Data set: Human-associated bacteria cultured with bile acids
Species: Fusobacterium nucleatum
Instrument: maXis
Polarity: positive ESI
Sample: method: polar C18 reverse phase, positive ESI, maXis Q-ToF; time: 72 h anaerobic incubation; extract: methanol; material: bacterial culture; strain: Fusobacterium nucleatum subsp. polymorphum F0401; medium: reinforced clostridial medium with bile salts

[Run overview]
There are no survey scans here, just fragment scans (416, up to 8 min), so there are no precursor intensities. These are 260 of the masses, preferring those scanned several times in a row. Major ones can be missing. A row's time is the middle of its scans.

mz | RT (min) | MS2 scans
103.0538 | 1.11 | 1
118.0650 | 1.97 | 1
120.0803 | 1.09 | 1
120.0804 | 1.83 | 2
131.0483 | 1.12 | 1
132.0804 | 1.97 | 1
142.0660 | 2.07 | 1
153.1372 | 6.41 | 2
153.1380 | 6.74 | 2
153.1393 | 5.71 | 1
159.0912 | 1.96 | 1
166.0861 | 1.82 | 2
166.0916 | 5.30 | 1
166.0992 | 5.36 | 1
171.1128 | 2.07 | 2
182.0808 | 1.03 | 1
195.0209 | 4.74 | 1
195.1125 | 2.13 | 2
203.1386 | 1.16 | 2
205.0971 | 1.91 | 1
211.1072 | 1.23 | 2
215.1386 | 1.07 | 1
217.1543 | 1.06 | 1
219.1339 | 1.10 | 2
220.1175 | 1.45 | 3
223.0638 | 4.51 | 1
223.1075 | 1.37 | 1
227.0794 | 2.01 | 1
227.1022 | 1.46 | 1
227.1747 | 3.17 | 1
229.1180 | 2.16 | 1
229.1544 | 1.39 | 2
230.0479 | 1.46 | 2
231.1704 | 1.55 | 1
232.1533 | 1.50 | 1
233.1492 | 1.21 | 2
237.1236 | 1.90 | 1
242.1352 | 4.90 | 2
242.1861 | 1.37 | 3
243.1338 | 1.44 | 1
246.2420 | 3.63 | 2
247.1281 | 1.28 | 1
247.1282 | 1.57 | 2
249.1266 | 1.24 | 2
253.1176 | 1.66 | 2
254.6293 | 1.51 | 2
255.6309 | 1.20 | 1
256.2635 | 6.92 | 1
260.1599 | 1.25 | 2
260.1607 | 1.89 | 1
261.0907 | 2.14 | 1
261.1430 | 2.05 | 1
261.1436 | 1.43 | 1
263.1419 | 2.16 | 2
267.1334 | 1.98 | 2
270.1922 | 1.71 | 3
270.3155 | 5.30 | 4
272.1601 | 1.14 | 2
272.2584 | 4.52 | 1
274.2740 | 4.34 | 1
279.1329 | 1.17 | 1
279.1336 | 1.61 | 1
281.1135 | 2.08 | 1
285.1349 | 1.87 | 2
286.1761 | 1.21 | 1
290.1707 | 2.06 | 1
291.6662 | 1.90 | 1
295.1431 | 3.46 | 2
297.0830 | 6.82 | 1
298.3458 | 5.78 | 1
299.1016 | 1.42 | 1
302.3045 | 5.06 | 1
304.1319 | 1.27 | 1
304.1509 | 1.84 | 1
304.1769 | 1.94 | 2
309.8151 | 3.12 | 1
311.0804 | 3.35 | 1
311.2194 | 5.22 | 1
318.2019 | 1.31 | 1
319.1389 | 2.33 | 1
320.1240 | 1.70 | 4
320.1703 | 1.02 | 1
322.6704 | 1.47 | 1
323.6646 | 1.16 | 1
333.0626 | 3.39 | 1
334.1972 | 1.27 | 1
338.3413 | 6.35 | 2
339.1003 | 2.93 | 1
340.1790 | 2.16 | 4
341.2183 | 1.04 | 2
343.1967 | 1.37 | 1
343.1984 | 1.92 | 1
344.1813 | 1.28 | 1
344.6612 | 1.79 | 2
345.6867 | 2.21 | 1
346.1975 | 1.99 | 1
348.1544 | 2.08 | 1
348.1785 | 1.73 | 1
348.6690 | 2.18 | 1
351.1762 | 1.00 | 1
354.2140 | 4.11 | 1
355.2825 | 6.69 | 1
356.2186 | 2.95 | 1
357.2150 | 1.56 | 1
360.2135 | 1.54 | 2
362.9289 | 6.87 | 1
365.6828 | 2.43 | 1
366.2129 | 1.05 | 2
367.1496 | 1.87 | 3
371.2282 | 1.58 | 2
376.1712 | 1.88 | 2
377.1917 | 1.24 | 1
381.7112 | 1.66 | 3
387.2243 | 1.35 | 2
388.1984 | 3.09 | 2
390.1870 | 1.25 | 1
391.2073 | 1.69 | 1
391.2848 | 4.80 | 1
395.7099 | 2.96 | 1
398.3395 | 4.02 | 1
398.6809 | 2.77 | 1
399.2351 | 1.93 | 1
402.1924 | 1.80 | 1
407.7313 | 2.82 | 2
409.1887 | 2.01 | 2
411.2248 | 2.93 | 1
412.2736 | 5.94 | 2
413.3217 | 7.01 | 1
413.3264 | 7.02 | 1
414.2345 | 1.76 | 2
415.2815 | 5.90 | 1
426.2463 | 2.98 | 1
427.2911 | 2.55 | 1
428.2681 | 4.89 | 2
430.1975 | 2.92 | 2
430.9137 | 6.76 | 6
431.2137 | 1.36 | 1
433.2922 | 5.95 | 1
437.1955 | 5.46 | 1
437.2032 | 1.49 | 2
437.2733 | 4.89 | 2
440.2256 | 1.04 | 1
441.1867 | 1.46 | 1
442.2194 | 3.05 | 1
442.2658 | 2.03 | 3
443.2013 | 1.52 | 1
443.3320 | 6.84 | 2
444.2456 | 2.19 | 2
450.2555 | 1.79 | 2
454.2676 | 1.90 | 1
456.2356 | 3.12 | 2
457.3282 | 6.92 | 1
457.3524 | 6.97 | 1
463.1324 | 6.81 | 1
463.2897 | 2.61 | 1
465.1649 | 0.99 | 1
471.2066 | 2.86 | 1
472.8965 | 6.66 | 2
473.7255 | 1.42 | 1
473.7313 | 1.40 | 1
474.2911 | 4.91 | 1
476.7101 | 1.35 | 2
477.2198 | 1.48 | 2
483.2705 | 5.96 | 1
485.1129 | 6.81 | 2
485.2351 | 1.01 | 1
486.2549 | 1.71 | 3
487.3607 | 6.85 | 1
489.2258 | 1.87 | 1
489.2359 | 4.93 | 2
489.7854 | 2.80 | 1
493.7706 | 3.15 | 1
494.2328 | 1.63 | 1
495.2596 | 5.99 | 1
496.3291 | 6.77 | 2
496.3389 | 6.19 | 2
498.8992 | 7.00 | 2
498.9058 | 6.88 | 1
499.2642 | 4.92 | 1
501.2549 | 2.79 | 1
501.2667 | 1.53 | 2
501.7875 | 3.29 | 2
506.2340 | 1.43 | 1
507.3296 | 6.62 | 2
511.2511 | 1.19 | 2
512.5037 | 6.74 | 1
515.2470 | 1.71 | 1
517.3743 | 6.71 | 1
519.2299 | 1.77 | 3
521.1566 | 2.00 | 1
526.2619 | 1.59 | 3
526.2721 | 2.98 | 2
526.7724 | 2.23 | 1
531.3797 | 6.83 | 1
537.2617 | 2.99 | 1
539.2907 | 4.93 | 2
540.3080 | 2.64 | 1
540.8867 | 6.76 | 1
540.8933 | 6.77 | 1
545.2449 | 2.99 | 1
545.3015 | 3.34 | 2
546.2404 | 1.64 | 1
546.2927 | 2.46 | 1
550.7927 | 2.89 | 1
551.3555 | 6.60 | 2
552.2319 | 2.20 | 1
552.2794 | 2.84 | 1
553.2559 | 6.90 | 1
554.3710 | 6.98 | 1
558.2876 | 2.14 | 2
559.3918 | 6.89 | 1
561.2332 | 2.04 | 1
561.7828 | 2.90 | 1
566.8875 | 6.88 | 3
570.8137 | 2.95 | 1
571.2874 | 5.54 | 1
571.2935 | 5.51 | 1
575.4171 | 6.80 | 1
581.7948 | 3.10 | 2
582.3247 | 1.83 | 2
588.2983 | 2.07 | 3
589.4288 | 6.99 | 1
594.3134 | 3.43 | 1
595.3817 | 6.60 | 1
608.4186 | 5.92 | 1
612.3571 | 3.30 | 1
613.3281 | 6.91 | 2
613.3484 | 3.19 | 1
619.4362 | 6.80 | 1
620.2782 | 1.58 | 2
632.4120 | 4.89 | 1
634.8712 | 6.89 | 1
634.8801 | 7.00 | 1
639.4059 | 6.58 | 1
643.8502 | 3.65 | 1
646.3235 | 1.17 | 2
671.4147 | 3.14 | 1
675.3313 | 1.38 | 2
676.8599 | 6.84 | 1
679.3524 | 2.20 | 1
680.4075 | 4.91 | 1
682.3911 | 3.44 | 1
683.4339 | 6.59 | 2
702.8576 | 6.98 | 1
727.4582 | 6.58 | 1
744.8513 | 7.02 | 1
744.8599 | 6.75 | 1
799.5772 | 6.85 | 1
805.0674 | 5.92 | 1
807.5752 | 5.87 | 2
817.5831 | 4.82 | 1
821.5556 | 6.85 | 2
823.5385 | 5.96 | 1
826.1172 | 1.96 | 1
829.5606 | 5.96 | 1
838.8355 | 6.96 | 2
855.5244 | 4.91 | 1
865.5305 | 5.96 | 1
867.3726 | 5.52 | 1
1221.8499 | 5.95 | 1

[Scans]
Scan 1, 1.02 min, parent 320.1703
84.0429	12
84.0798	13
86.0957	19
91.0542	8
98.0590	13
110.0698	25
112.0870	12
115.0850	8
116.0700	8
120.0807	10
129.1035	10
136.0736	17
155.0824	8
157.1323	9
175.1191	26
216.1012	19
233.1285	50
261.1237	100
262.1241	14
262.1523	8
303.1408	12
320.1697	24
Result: Tentatively N=C(N)NCCCC1NC(=O)C(Cc2ccc(O)cc2)NC1=O or a related isomer (C15H21N5O3, [M+H]+). (p = 0.61).
Assigned peaks: 320.1697 = C15H22N5O3+ precursor; 261.1237 = C14H17N2O3+ (loss of CH5N3); 233.1285 = C13H17N2O2+ (loss of C2H5N3O); 216.1012 = C13H14NO2+; 175.1191 = C6H15N4O2+; 155.0824 = C7H11N2O2+; 136.0736 = C6H8N4+•; 120.0807 = C8H10N+; 116.0700 = C5H10NO2+; 112.0870 = C5H10N3+; 91.0542 = C7H7+; 86.0957 = C5H12N+; 84.0798 = C5H10N+

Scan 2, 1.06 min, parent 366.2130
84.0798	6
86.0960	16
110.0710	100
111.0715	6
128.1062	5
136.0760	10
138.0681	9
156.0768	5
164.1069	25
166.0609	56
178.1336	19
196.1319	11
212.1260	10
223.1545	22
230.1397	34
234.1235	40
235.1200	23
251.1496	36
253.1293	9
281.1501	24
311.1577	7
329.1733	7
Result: Tentatively CCC(C)C(N)C(=O)NC(Cc1cnc[nH]1)C(=O)N1CCCC1C(=O)O or a related isomer (C17H27N5O4, [M+H]+). (p = 0.52).
Assigned peaks: 281.1501 = C14H21N2O4+ (loss of C3H7N3); 253.1293 = C11H17N4O3+; 251.1496 = C12H19N4O2+; 234.1235 = C12H16N3O2+; 223.1545 = C11H19N4O+; 196.1319 = C9H16N4O+•; 178.1336 = C10H16N3+; 166.0609 = C7H8N3O2+; 164.1069 = C10H14NO+; 156.0768 = C6H10N3O2+; 136.0760 = C8H10NO+; 128.1062 = C7H14NO+; 110.0710 = C5H8N3+; 86.0960 = C5H12N+; 84.0798 = C5H10N+

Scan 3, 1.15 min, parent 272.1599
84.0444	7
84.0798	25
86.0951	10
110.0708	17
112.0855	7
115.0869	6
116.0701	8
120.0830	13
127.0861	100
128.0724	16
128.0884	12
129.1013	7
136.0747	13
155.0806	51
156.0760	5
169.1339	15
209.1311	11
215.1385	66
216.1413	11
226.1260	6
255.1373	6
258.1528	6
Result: Tentatively Gly-Pro-Val, CC(C)C(NC(=O)C1CCCN1C(=O)CN)C(=O)O or a related isomer (C12H21N3O4, [M+H]+). (p = 0.65).
Assigned peaks: 215.1385 = C10H19N2O3+ (loss of C2H3NO); 169.1339 = C9H17N2O+; 156.0760 = C6H10N3O2+; 155.0806 = C7H11N2O2+; 136.0747 = C8H10NO+; 129.1013 = C6H13N2O+; 127.0861 = C6H11N2O+; 116.0701 = C5H10NO2+; 115.0869 = C5H11N2O+; 110.0708 = C5H8N3+; 84.0798 = C5H10N+; 84.0444 = C4H6NO+

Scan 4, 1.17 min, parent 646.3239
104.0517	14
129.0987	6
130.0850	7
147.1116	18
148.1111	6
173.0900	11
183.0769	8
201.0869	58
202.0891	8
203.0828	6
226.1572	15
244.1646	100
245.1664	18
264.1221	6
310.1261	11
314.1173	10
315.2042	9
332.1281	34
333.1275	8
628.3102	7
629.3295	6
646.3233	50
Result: [M+H]+ of C27H47N7O9S; probably CSCCC(NC(=O)C(C)NC(=O)C(N)CCC(=O)O)C(=O)NC(C)C(=O)N1CCCC1C(=O)NC(CCCCN)C(=O)O or a near isomer. (p = 0.70).
Assigned peaks: 646.3233 = C27H48N7O9S+ precursor; 628.3102 = C27H46N7O8S+ (loss of H2O); 244.1646 = C11H22N3O3+; 201.0869 = C8H13N2O4+; 183.0769 = C8H11N2O3+; 148.1111 = C10H14N+

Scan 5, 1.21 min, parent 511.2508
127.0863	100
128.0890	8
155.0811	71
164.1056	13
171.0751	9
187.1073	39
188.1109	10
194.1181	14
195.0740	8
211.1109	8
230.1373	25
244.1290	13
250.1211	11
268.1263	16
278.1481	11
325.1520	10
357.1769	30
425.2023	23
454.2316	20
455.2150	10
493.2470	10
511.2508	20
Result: Tentatively CC(NC(=O)C1CCCN1C(=O)CNC(=O)C1CC(O)CN1C(=O)C1CCCN1C(=O)CN)C(=O)O or a related isomer (C22H34N6O8, [M+H]+). (p = 0.68). Class: Polypeptides.
Assigned peaks: 511.2508 = C22H35N6O8+ precursor; 455.2150 = C20H31N4O8+ (loss of C2H4N2); 454.2316 = C20H32N5O7+ (loss of C2H3NO); 425.2023 = C19H29N4O7+ (loss of C3H6N2O); 357.1769 = C15H25N4O6+; 244.1290 = C10H18N3O4+; 211.1109 = C15H15O+; 194.1181 = C11H16NO2+; 187.1073 = C8H15N2O3+; 164.1056 = C8H12N4+•; 155.0811 = C7H11N2O2+; 127.0863 = C6H11N2O+

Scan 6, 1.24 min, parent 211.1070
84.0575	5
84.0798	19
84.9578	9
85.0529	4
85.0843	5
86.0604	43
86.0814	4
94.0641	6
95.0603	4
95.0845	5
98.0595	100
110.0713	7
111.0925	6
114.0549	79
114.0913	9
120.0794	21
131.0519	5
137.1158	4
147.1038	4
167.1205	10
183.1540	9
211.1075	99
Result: Tentatively Cyclic-Pro-hyp, O=C1C2CC(O)CN2C(=O)C2CCCN12 or a related isomer (C10H14N2O3, [M+H]+). (p = 0.61). Class: Carboxylic acids and derivatives.
Assigned peaks: 211.1075 = C10H15N2O3+ precursor; 114.0913 = C6H12NO+ (loss of C4H3NO2); 114.0549 = C5H8NO2+ (loss of C5H7NO); 111.0925 = C6H11N2+; 98.0595 = C5H8NO+; 95.0845 = C7H11+; 95.0603 = C5H7N2+; 94.0641 = C6H8N+; 86.0604 = C4H8NO+; 84.0798 = C5H10N+

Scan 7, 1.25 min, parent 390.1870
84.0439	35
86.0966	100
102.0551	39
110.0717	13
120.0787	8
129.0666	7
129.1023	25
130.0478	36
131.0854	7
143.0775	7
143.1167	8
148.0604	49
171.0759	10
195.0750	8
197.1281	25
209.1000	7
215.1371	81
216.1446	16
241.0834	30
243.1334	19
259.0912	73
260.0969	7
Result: Tentatively Leu-Glu-Glu, CC(C)CC(N)C(=O)NC(CCC(=O)O)C(=O)NC(CCC(=O)O)C(=O)O or a related isomer (C16H27N3O8, [M+H]+). (p = 0.52).
Assigned peaks: 259.0912 = C10H15N2O6+; 243.1334 = C11H19N2O4+; 241.0834 = C13H11N3O2+•; 197.1281 = C10H17N2O2+; 171.0759 = C7H11N2O3+; 148.0604 = C5H10NO4+; 131.0854 = C10H11+; 129.1023 = C6H13N2O+; 129.0666 = C5H9N2O2+; 110.0717 = C5H8N3+; 102.0551 = C4H8NO2+; 86.0966 = C5H12N+; 84.0439 = C4H6NO+
Structure candidates for C16H27N3O8 [M+H]+, most likely first: Leu-Glu-Glu, CC(C)CC(N)C(=O)NC(CCC(=O)O)C(=O)NC(CCC(=O)O)C(=O)O (0.40); Ile-Glu-Glu, CCC(C)C(N)C(=O)NC(CCC(=O)O)C(=O)NC(CCC(=O)O)C(=O)O (0.06); not listed (0.54)

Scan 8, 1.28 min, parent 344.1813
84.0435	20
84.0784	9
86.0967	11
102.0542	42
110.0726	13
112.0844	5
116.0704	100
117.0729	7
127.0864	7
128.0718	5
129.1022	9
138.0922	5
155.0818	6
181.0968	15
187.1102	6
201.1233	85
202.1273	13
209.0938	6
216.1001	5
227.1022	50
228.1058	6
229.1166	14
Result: Tentatively Glu-Val-Pro, CC(C)C(NC(=O)C(N)CCC(=O)O)C(=O)N1CCCC1C(=O)O or a related isomer (C15H25N3O6, [M+H]+). (p = 0.53).
Assigned peaks: 227.1022 = C10H15N2O4+; 201.1233 = C9H17N2O3+; 181.0968 = C9H13N2O2+; 155.0818 = C7H11N2O2+; 138.0922 = C8H12NO+; 129.1022 = C6H13N2O+; 127.0864 = C6H11N2O+; 116.0704 = C5H10NO2+; 102.0542 = C4H8NO2+; 86.0967 = C5H12N+; 84.0435 = C4H6NO+

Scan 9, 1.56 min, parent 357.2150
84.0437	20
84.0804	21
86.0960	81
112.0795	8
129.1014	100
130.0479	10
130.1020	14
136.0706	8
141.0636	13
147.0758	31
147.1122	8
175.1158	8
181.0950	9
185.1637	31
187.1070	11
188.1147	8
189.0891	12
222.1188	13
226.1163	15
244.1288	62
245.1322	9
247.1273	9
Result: Tentatively Ile-Pro-Gln, CCC(C)C(N)C(=O)N1CCCC1C(=O)NC(CCC(N)=O)C(=O)O or a related isomer (C16H28N4O5, [M+H]+). This scan alone may not settle the call. (p = 0.51).
Assigned peaks: 244.1288 = C10H18N3O4+; 189.0891 = C10H11N3O+•; 187.1070 = C8H15N2O3+; 185.1637 = C10H21N2O+; 147.1122 = C6H15N2O2+; 147.0758 = C5H11N2O3+; 129.1014 = C6H13N2O+; 86.0960 = C5H12N+; 84.0804 = C5H10N+; 84.0437 = C4H6NO+
Structure candidates for C16H28N4O5 [M+H]+, most likely first: Ile-Pro-Gln, CCC(C)C(N)C(=O)N1CCCC1C(=O)NC(CCC(N)=O)C(=O)O (0.31); Leu-Pro-Gln, CC(C)CC(N)C(=O)N1CCCC1C(=O)NC(CCC(N)=O)C(=O)O (0.16); not listed (0.53)

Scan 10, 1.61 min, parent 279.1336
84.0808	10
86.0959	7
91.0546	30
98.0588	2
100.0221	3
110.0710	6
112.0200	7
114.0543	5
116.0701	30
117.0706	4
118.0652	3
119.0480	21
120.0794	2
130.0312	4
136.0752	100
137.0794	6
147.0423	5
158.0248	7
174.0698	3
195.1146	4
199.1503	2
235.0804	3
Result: tyrosyl-proline, NC(Cc1ccc(O)cc1)C(=O)N1CCCC1C(=O)O or a close isomer (C14H18N2O4, [M+H]+). (p = 0.94). Class: Carboxylic acids and derivatives.
Assigned peaks: 136.0752 = C8H10NO+; 116.0701 = C5H10NO2+; 114.0543 = C5H8NO2+; 91.0546 = C7H7+; 86.0959 = C5H12N+; 84.0808 = C5H10N+

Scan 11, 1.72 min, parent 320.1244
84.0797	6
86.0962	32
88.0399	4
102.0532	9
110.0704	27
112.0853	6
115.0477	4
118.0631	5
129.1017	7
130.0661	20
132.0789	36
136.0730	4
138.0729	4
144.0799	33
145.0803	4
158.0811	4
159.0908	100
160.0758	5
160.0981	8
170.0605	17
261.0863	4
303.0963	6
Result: [M+H]+ of C15H17N3O5; probably Tryptophyl-Aspartate, NC(Cc1c[nH]c2ccccc12)C(=O)NC(CC(=O)O)C(=O)O or a near isomer. (p = 0.72). Class: Carboxylic acids and derivatives.
Assigned peaks: 303.0963 = C15H15N2O5+ (loss of NH3); 170.0605 = C11H8NO+; 160.0758 = C10H10NO+; 159.0908 = C10H11N2+; 158.0811 = C7H12NO3+; 144.0799 = C10H10N+; 130.0661 = C9H8N+; 129.1017 = C6H13N2O+; 110.0704 = C5H8N3+; 86.0962 = C5H12N+

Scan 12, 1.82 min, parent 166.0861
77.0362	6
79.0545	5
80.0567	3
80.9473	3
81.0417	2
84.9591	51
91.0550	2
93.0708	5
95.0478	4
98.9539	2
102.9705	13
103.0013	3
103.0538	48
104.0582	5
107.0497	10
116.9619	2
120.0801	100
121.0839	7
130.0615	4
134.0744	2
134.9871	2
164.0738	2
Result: [M+H]+ of C9H11NO2, probably Phenylalanine, NC(Cc1ccccc1)C(=O)O. (p = 0.88).
Assigned peaks: 120.0801 = C8H10N+ phenylalanine immonium; 107.0497 = C7H7O+ (loss of C2H5NO); 103.0538 = C8H7+ (loss of CH5NO2); 93.0708 = C7H9+ (*Cc1ccccc1); 79.0545 = C6H7+ (*c1ccccc1)
Structure candidates for C9H11NO2 [M+H]+, most likely first: Phenylalanine, NC(Cc1ccccc1)C(=O)O (0.88); not listed (0.12)

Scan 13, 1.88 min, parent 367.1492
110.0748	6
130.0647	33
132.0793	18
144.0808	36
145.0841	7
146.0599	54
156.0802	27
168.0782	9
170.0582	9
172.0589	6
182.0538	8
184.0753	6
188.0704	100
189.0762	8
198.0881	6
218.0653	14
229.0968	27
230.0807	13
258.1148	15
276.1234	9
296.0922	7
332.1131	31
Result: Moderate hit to 1-beta-D-Glucopyranosyl-L-tryptophan, NC(Cc1cn(C2OC(CO)C(O)C(O)C2O)c2ccccc12)C(=O)O; C17H22N2O7 as [M+H]+. The formula is firmer than the structure.
Assigned peaks: 332.1131 = C17H18NO6+ (loss of H2O + NH3); 276.1234 = C15H18NO4+ (loss of C2H5NO3); 230.0807 = C13H12NO3+; 229.0968 = C13H13N2O2+; 218.0653 = C8H12NO6+; 188.0704 = C11H10NO2+; 184.0753 = C12H10NO+; 156.0802 = C11H10N+; 146.0599 = C9H8NO+; 144.0808 = C10H10N+; 130.0647 = C9H8N+

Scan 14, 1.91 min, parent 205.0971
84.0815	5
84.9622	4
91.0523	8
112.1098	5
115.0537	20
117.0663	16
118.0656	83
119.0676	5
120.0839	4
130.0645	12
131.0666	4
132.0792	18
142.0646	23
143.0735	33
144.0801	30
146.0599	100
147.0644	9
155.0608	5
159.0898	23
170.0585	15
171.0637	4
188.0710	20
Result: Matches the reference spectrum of Tryptophan. Formula C11H12N2O2, ion [M+H]+, structure c1ccc2[nH]cc(CC(N)C(=O)O)c2c1. (Organoheterocyclic compounds > Indoles and derivatives).
Assigned peaks: 188.0710 = C11H10NO2+ (loss of NH3); 146.0599 = C9H8NO+ (loss of C2H5NO); 144.0801 = C10H10N+ (loss of CH3NO2); 143.0735 = C10H9N+•; 142.0646 = C10H8N+ (loss of CH5NO2); 130.0645 = C9H8N+ indolylmethyl (quinolinium); 118.0656 = C8H8N+ (*c1c[nH]c2ccccc12); 117.0663 = C4H9N2O2+ (loss of C7H4); 115.0537 = C9H7+ (loss of C2H6N2O2)

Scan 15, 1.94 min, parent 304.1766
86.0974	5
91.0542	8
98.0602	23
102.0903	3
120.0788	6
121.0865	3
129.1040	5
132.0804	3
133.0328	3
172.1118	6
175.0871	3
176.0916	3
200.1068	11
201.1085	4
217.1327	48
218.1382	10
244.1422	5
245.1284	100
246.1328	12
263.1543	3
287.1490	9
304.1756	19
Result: [M+H]+ of C15H21N5O2; probably N=C(N)NCCCC1NC(=O)C(Cc2ccccc2)NC1=O or a near isomer. (p = 0.73). Class: Carboxylic acids and derivatives.
Assigned peaks: 304.1756 = C15H22N5O2+ precursor; 287.1490 = C15H19N4O2+ (loss of NH3); 245.1284 = C14H17N2O2+ (loss of CH5N3); 217.1327 = C13H17N2O+ (loss of C2H5N3O); 200.1068 = C13H14NO+; 172.1118 = C12H14N+; 98.0602 = C5H8NO+; 91.0542 = C7H7+; 86.0974 = C5H12N+

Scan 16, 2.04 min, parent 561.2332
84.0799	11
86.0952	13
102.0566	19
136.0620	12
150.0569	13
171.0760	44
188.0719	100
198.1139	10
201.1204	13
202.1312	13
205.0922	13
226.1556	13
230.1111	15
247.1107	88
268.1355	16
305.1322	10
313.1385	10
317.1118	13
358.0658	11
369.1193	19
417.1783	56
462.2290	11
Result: Tentatively phosphoramidon, CC(C)CC(NP(=O)(O)OC1OC(C)C(O)C(O)C1O)C(=O)NC(Cc1c[nH]c2ccccc12)C(=O)O or a related isomer (C23H34N3O10P, [M+NH4]+). This scan alone may not settle the call. (p = 0.52).
Assigned peaks: 358.0658 = C9H17N3O10P+; 313.1385 = C14H21N2O6+; 205.0922 = C6H13N4O4+; 171.0760 = C7H11N2O3+; 84.0799 = C5H10N+

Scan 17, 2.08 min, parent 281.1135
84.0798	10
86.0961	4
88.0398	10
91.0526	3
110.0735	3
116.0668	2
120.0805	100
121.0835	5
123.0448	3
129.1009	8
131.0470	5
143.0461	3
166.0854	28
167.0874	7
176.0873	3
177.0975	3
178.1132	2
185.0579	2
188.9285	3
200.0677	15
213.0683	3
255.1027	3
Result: Tentatively Asp-Phe, NC(CC(=O)O)C(=O)NC(Cc1ccccc1)C(=O)O or a related isomer (C13H16N2O5, [M+H]+). (p = 0.56). Class: Carboxylic acids and derivatives.
Assigned peaks: 200.0677 = C9H12O5+•; 166.0854 = C9H12NO2+; 120.0805 = C8H10N+; 88.0398 = C3H6NO2+; 84.0798 = C5H10N+

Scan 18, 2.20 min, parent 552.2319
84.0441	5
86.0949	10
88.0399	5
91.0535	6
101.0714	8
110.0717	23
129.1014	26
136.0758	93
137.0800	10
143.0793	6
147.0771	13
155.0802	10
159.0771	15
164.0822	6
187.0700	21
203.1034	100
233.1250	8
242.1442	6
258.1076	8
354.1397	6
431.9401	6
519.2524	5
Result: Tentatively CC(NC(=O)C(N)CC(=O)O)C(=O)NC(Cc1ccc(O)cc1)C(=O)N1CCCC1C(=O)NC(CO)C(=O)O or a related isomer (C24H33N5O10, [M+H]+). (p = 0.50). Class: Polypeptides.
Assigned peaks: 258.1076 = C10H16N3O5+; 233.1250 = C8H17N4O4+; 203.1034 = C8H15N2O4+; 187.0700 = C5H9N5O3+•; 164.0822 = C8H10N3O+; 159.0771 = C6H11N2O3+; 147.0771 = C5H11N2O3+; 136.0758 = C8H10NO+; 129.1014 = C6H13N2O+; 110.0717 = C5H8N3+; 101.0714 = C4H9N2O+; 91.0535 = C7H7+; 88.0399 = C3H6NO2+; 84.0441 = C4H6NO+
Structure candidates for C24H33N5O10 [M+H]+, most likely first: CC(NC(=O)C(N)CC(=O)O)C(=O)NC(Cc1ccc(O)cc1)C(=O)N1CCCC1C(=O)NC(CO)C(=O)O (0.07); NCC(=O)NC(CCC(=O)O)C(=O)NC(Cc1ccc(O)cc1)C(=O)N1CCCC1C(=O)NC(CO)C(=O)O (in silico) (0.03); not listed (0.90)

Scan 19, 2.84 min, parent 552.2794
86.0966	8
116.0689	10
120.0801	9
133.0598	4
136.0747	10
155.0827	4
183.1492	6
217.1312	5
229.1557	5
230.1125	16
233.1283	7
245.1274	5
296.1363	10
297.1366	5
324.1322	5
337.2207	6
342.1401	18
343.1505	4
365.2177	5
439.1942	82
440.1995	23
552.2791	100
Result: Tentatively CCC(C)C(NC(=O)C1CCCN1C(=O)C(Cc1ccccc1)NC(=O)C1CCCN1C(=O)CN)C(=O)O or a related isomer (C27H39N5O6, [M+Na]+). (p = 0.51).
Assigned peaks: 552.2791 = C27H39N5NaO6+ precursor; 439.1942 = C21H28N4NaO5+; 343.1505 = C18H24NaO5+; 337.2207 = C15H30N4NaO3+; 297.1366 = C19H18N2Na+; 233.1283 = C13H17N2O2+; 217.1312 = C11H18N2NaO+; 183.1492 = C10H19N2O+; 120.0801 = C8H10N+; 86.0966 = C5H12N+
Structure candidates for C27H39N5O6 [M+Na]+, most likely first: CCC(C)C(NC(=O)C1CCCN1C(=O)C(Cc1ccccc1)NC(=O)C1CCCN1C(=O)CN)C(=O)O (0.11); CC(C)CC(NC(=O)C1CCCN1C(=O)C(Cc1ccccc1)NC(=O)C1CCCN1C(=O)CN)C(=O)O (0.05); not listed (0.84)

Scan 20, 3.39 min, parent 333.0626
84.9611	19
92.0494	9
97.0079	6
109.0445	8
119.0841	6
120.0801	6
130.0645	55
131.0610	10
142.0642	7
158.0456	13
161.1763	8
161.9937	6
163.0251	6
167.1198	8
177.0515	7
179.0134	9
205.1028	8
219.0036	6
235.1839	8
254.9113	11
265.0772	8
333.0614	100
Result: Tentatively Sulfadimethoxine, COc1cc(NS(=O)(=O)c2ccc(N)cc2)nc(OC)n1 (C12H14N4O4S, [M+Na]+). (p = 0.51). Class: Benzene and substituted derivatives. Another ion of the same compound would help confirm this.
Assigned peaks: 333.0614 = C12H14N4NaO4S+ precursor; 177.0515 = C8H10NaO3+; 158.0456 = C6H8NO4+; 142.0642 = C10H8N+; 131.0610 = C8H7N2+; 130.0645 = C9H8N+; 120.0801 = C8H10N+; 97.0079 = C3H6NaS+; 92.0494 = C6H6N+

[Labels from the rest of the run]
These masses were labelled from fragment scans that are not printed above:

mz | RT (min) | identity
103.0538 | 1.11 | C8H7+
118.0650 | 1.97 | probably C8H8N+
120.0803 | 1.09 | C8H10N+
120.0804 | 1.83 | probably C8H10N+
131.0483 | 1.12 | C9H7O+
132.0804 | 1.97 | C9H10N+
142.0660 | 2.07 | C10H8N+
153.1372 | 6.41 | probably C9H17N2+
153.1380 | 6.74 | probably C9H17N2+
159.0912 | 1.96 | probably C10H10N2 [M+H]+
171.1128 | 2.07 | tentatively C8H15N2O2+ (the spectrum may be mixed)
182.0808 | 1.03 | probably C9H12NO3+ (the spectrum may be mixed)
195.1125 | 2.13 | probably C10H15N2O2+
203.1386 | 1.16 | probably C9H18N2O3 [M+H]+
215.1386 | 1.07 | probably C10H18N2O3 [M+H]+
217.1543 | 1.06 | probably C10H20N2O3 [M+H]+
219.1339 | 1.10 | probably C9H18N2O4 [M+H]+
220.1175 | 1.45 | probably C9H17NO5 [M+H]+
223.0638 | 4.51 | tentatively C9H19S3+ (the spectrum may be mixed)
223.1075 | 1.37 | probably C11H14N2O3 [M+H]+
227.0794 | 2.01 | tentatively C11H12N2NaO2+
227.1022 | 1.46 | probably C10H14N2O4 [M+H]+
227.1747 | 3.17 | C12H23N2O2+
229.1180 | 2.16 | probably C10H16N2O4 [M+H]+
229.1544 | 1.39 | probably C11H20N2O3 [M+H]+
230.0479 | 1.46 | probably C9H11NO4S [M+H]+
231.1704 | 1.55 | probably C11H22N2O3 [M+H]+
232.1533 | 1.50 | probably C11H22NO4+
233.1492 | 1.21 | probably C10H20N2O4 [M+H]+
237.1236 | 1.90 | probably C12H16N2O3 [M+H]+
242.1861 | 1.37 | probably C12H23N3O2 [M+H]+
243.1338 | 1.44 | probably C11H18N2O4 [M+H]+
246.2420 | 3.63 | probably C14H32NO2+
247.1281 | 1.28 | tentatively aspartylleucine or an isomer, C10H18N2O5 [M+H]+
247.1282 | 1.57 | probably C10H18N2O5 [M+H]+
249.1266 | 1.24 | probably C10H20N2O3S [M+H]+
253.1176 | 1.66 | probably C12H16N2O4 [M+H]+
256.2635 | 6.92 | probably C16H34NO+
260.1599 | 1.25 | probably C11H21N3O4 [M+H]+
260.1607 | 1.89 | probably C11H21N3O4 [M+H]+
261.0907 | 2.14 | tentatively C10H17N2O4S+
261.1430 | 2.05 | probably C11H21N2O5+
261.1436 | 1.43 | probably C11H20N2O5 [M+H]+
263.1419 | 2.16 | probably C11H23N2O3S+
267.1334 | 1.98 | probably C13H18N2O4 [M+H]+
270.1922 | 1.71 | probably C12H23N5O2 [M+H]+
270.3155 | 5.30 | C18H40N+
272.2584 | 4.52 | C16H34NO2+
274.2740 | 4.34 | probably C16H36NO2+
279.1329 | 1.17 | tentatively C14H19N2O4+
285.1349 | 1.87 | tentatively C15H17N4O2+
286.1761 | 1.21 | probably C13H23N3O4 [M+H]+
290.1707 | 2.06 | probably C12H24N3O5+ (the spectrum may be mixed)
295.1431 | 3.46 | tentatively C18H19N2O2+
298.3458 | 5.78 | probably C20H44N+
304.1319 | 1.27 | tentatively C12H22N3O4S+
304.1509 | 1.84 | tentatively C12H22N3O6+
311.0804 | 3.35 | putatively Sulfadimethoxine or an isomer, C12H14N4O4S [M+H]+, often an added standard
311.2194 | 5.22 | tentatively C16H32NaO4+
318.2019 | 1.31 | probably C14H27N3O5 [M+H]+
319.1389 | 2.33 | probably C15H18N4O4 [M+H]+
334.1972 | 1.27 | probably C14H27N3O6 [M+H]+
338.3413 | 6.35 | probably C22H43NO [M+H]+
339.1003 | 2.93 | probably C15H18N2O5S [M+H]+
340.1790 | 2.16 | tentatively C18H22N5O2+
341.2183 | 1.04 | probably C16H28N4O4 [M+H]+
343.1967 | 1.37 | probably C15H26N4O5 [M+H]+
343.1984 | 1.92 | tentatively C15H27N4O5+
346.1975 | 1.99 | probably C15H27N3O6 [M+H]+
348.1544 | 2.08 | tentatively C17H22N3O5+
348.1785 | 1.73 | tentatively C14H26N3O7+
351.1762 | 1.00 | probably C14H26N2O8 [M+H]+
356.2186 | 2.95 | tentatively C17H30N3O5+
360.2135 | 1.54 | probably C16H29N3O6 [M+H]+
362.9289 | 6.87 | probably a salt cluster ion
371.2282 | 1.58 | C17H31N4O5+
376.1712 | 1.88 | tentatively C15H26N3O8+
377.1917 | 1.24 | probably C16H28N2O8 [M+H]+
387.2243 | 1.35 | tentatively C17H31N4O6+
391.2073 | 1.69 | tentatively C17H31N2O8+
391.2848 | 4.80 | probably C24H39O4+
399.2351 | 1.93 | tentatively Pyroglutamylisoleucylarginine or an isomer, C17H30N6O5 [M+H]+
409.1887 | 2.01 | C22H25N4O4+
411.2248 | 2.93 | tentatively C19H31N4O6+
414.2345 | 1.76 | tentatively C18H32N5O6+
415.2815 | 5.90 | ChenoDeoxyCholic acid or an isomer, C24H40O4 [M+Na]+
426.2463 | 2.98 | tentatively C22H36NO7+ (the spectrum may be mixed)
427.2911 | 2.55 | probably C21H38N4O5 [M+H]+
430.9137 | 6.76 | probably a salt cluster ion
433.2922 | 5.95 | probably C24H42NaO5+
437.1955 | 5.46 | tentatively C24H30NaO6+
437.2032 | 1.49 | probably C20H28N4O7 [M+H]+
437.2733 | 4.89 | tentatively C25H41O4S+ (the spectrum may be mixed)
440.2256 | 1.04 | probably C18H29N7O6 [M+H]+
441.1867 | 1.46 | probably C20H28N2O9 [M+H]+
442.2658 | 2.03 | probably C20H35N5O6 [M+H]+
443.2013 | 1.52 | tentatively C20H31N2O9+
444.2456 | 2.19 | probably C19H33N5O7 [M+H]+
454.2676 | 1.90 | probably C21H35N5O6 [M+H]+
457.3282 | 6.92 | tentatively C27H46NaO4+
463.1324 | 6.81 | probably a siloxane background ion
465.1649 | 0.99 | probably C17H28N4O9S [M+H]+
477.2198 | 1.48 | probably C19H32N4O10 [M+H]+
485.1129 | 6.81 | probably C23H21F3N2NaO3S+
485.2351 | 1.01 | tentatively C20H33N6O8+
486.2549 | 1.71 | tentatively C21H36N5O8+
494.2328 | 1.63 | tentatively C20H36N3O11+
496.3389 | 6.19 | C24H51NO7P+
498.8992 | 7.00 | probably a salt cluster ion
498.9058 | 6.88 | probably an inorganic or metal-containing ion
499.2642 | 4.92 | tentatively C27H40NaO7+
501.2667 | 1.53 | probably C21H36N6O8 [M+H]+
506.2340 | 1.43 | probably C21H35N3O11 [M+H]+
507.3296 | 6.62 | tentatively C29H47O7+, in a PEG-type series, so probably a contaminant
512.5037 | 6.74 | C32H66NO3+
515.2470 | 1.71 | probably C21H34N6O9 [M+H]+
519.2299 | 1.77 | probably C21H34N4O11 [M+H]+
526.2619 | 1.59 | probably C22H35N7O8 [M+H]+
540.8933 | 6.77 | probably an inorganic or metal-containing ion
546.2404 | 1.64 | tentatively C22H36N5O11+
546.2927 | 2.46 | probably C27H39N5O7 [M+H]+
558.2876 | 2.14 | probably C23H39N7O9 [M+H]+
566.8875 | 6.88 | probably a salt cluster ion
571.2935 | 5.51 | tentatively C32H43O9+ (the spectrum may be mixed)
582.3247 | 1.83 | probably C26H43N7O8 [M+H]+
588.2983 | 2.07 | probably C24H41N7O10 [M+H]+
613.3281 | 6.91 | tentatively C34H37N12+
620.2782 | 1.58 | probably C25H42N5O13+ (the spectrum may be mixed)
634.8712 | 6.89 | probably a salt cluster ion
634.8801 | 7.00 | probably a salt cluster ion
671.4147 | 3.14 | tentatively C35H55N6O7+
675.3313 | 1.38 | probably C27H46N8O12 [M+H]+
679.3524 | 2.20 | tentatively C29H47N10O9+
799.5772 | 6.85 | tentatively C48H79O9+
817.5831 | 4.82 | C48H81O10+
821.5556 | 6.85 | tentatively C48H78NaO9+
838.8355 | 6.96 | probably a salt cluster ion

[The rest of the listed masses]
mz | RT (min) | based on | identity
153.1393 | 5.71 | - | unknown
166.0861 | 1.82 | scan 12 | likely Phenylalanine, C9H11NO2 [M+H]+
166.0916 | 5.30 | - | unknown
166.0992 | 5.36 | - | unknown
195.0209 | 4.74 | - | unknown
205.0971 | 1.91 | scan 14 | putatively Tryptophan, C11H12N2O2 [M+H]+
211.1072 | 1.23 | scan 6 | tentatively Cyclic-Pro-hyp or an isomer, C10H14N2O3 [M+H]+
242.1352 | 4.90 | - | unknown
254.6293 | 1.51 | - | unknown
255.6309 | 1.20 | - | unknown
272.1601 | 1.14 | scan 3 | tentatively Gly-Pro-Val or an isomer, C12H21N3O4 [M+H]+
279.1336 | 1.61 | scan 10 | tyrosyl-proline or an isomer, C14H18N2O4 [M+H]+
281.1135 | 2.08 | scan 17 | tentatively Asp-Phe or an isomer, C13H16N2O5 [M+H]+
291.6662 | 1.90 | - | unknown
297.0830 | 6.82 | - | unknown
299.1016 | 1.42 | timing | probably [M+K]+ of the molecule that gives 261.1436 (C11H20N2O5)
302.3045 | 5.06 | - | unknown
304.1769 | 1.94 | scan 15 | likely N=C(N)NCCCC1NC(=O)C(Cc2ccccc2)NC1=O or an isomer, C15H21N5O2 [M+H]+
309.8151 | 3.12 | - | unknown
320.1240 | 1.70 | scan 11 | likely Tryptophyl-Aspartate or an isomer, C15H17N3O5 [M+H]+
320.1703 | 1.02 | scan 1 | tentatively N=C(N)NCCCC1NC(=O)C(Cc2ccc(O)cc2)NC1=O or an isomer, C15H21N5O3 [M+H]+
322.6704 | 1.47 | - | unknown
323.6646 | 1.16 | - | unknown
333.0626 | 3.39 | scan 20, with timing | probably [M+Na]+ of the molecule that gives 311.0804 (putatively Sulfadimethoxine or an isomer), often an added standard
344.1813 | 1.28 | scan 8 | tentatively Glu-Val-Pro or an isomer, C15H25N3O6 [M+H]+
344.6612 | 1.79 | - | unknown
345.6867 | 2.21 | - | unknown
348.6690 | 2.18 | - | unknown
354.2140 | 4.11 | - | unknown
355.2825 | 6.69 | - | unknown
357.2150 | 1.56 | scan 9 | tentatively Ile-Pro-Gln or an isomer, C16H28N4O5 [M+H]+
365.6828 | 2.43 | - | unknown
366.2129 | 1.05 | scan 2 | tentatively CCC(C)C(N)C(=O)NC(Cc1cnc[nH]1)C(=O)N1CCCC1C(=O)O or an isomer, C17H27N5O4 [M+H]+
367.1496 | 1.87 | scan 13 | tentatively 1-beta-D-Glucopyranosyl-L-tryptophan or an isomer, C17H22N2O7 [M+H]+
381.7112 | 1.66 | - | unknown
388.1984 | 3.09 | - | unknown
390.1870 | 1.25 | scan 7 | tentatively Leu-Glu-Glu or an isomer, C16H27N3O8 [M+H]+
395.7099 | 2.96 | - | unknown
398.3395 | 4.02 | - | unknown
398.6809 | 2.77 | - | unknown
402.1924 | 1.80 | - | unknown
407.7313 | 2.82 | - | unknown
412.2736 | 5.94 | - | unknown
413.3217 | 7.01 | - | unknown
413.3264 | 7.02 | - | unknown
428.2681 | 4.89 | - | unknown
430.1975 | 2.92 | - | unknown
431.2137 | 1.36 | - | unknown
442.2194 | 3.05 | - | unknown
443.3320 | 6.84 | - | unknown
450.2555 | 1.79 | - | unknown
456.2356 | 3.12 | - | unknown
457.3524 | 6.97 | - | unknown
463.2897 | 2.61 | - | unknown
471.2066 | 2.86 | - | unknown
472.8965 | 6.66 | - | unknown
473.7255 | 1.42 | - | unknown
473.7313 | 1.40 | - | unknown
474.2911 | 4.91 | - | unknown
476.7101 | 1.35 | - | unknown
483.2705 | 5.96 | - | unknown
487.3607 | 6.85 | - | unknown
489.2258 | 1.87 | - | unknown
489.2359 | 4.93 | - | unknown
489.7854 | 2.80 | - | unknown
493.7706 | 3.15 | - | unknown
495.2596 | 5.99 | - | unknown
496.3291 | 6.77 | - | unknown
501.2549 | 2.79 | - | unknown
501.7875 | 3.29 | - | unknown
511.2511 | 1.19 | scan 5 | tentatively CC(NC(=O)C1CCCN1C(=O)CNC(=O)C1CC(O)CN1C(=O)C1CCCN1C(=O)CN)C(=O)O or an isomer, C22H34N6O8 [M+H]+
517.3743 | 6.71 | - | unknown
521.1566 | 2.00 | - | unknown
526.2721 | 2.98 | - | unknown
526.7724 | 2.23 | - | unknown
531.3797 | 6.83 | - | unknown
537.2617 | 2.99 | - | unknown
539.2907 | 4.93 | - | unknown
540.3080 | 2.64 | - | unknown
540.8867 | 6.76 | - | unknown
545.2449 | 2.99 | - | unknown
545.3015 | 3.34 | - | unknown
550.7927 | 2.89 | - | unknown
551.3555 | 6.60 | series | probably an ethoxylated polymer, in a series with steps of C2H4O
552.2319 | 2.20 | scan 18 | tentatively CC(NC(=O)C(N)CC(=O)O)C(=O)NC(Cc1ccc(O)cc1)C(=O)N1CCCC1C(=O)NC(CO)C(=O)O or an isomer, C24H33N5O10 [M+H]+
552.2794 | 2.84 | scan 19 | tentatively CCC(C)C(NC(=O)C1CCCN1C(=O)C(Cc1ccccc1)NC(=O)C1CCCN1C(=O)CN)C(=O)O or an isomer, C27H39N5O6 [M+Na]+
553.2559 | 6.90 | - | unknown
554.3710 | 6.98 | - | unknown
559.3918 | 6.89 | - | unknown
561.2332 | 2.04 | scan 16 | tentatively phosphoramidon or an isomer, C23H34N3O10P [M+NH4]+
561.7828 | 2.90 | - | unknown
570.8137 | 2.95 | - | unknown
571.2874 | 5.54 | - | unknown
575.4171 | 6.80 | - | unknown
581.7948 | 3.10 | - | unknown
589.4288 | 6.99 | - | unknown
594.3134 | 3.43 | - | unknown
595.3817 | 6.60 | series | probably an ethoxylated polymer, in a series with steps of C2H4O
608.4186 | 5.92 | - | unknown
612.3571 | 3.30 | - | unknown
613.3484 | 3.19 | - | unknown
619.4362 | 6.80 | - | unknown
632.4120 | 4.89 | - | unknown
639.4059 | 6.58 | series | probably an ethoxylated polymer, in a series with steps of C2H4O
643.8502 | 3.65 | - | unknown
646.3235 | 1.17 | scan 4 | likely CSCCC(NC(=O)C(C)NC(=O)C(N)CCC(=O)O)C(=O)NC(C)C(=O)N1CCCC1C(=O)NC(CCCCN)C(=O)O or an isomer, C27H47N7O9S [M+H]+
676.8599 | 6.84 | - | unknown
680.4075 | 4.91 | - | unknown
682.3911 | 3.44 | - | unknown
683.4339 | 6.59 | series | probably an ethoxylated polymer, in a series with steps of C2H4O
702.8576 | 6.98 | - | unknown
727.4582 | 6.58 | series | probably an ethoxylated polymer, in a series with steps of C2H4O
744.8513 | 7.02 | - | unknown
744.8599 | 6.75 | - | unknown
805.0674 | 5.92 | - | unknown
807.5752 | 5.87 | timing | probably [2M+Na]+ of the molecule that gives 415.2815 (ChenoDeoxyCholic acid or an isomer)
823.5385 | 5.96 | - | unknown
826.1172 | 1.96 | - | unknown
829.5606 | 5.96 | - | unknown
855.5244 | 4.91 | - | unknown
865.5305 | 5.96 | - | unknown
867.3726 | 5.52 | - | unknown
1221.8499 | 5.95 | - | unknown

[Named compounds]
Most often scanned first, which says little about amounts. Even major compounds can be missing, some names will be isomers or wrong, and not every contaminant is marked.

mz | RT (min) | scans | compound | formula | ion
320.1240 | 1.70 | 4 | likely Tryptophyl-Aspartate or an isomer | C15H17N3O5 | [M+H]+
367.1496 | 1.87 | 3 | tentatively 1-beta-D-Glucopyranosyl-L-tryptophan or an isomer | C17H22N2O7 | [M+H]+
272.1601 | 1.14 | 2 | tentatively Gly-Pro-Val or an isomer | C12H21N3O4 | [M+H]+
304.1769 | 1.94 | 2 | likely N=C(N)NCCCC1NC(=O)C(Cc2ccccc2)NC1=O or an isomer | C15H21N5O2 | [M+H]+
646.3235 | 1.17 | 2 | likely CSCCC(NC(=O)C(C)NC(=O)C(N)CCC(=O)O)C(=O)NC(C)C(=O)N1CCCC1C(=O)NC(CCCCN)C(=O)O or an isomer | C27H47N7O9S | [M+H]+
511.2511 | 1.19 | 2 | tentatively CC(NC(=O)C1CCCN1C(=O)CNC(=O)C1CC(O)CN1C(=O)C1CCCN1C(=O)CN)C(=O)O or an isomer | C22H34N6O8 | [M+H]+
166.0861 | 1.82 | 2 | likely Phenylalanine | C9H11NO2 | [M+H]+
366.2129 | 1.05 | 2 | tentatively CCC(C)C(N)C(=O)NC(Cc1cnc[nH]1)C(=O)N1CCCC1C(=O)O or an isomer | C17H27N5O4 | [M+H]+
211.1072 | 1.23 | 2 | tentatively Cyclic-Pro-hyp or an isomer | C10H14N2O3 | [M+H]+
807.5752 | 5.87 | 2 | ChenoDeoxyCholic acid or an isomer | C24H40O4 | probably [2M+Na]+
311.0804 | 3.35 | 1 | putatively Sulfadimethoxine or an isomer, often an added standard | C12H14N4O4S | [M+H]+
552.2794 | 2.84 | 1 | tentatively CCC(C)C(NC(=O)C1CCCN1C(=O)C(Cc1ccccc1)NC(=O)C1CCCN1C(=O)CN)C(=O)O or an isomer | C27H39N5O6 | [M+Na]+
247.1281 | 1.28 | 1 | tentatively aspartylleucine or an isomer | C10H18N2O5 | [M+H]+
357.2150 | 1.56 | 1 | tentatively Ile-Pro-Gln or an isomer | C16H28N4O5 | [M+H]+
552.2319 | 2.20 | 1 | tentatively CC(NC(=O)C(N)CC(=O)O)C(=O)NC(Cc1ccc(O)cc1)C(=O)N1CCCC1C(=O)NC(CO)C(=O)O or an isomer | C24H33N5O10 | [M+H]+
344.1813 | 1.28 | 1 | tentatively Glu-Val-Pro or an isomer | C15H25N3O6 | [M+H]+
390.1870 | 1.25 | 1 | tentatively Leu-Glu-Glu or an isomer | C16H27N3O8 | [M+H]+
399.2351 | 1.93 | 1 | tentatively Pyroglutamylisoleucylarginine or an isomer | C17H30N6O5 | [M+H]+
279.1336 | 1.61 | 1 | tyrosyl-proline or an isomer | C14H18N2O4 | [M+H]+
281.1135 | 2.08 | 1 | tentatively Asp-Phe or an isomer | C13H16N2O5 | [M+H]+
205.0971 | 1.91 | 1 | putatively Tryptophan | C11H12N2O2 | [M+H]+
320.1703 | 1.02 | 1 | tentatively N=C(N)NCCCC1NC(=O)C(Cc2ccc(O)cc2)NC1=O or an isomer | C15H21N5O3 | [M+H]+
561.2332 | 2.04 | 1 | tentatively phosphoramidon or an isomer | C23H34N3O10P | [M+NH4]+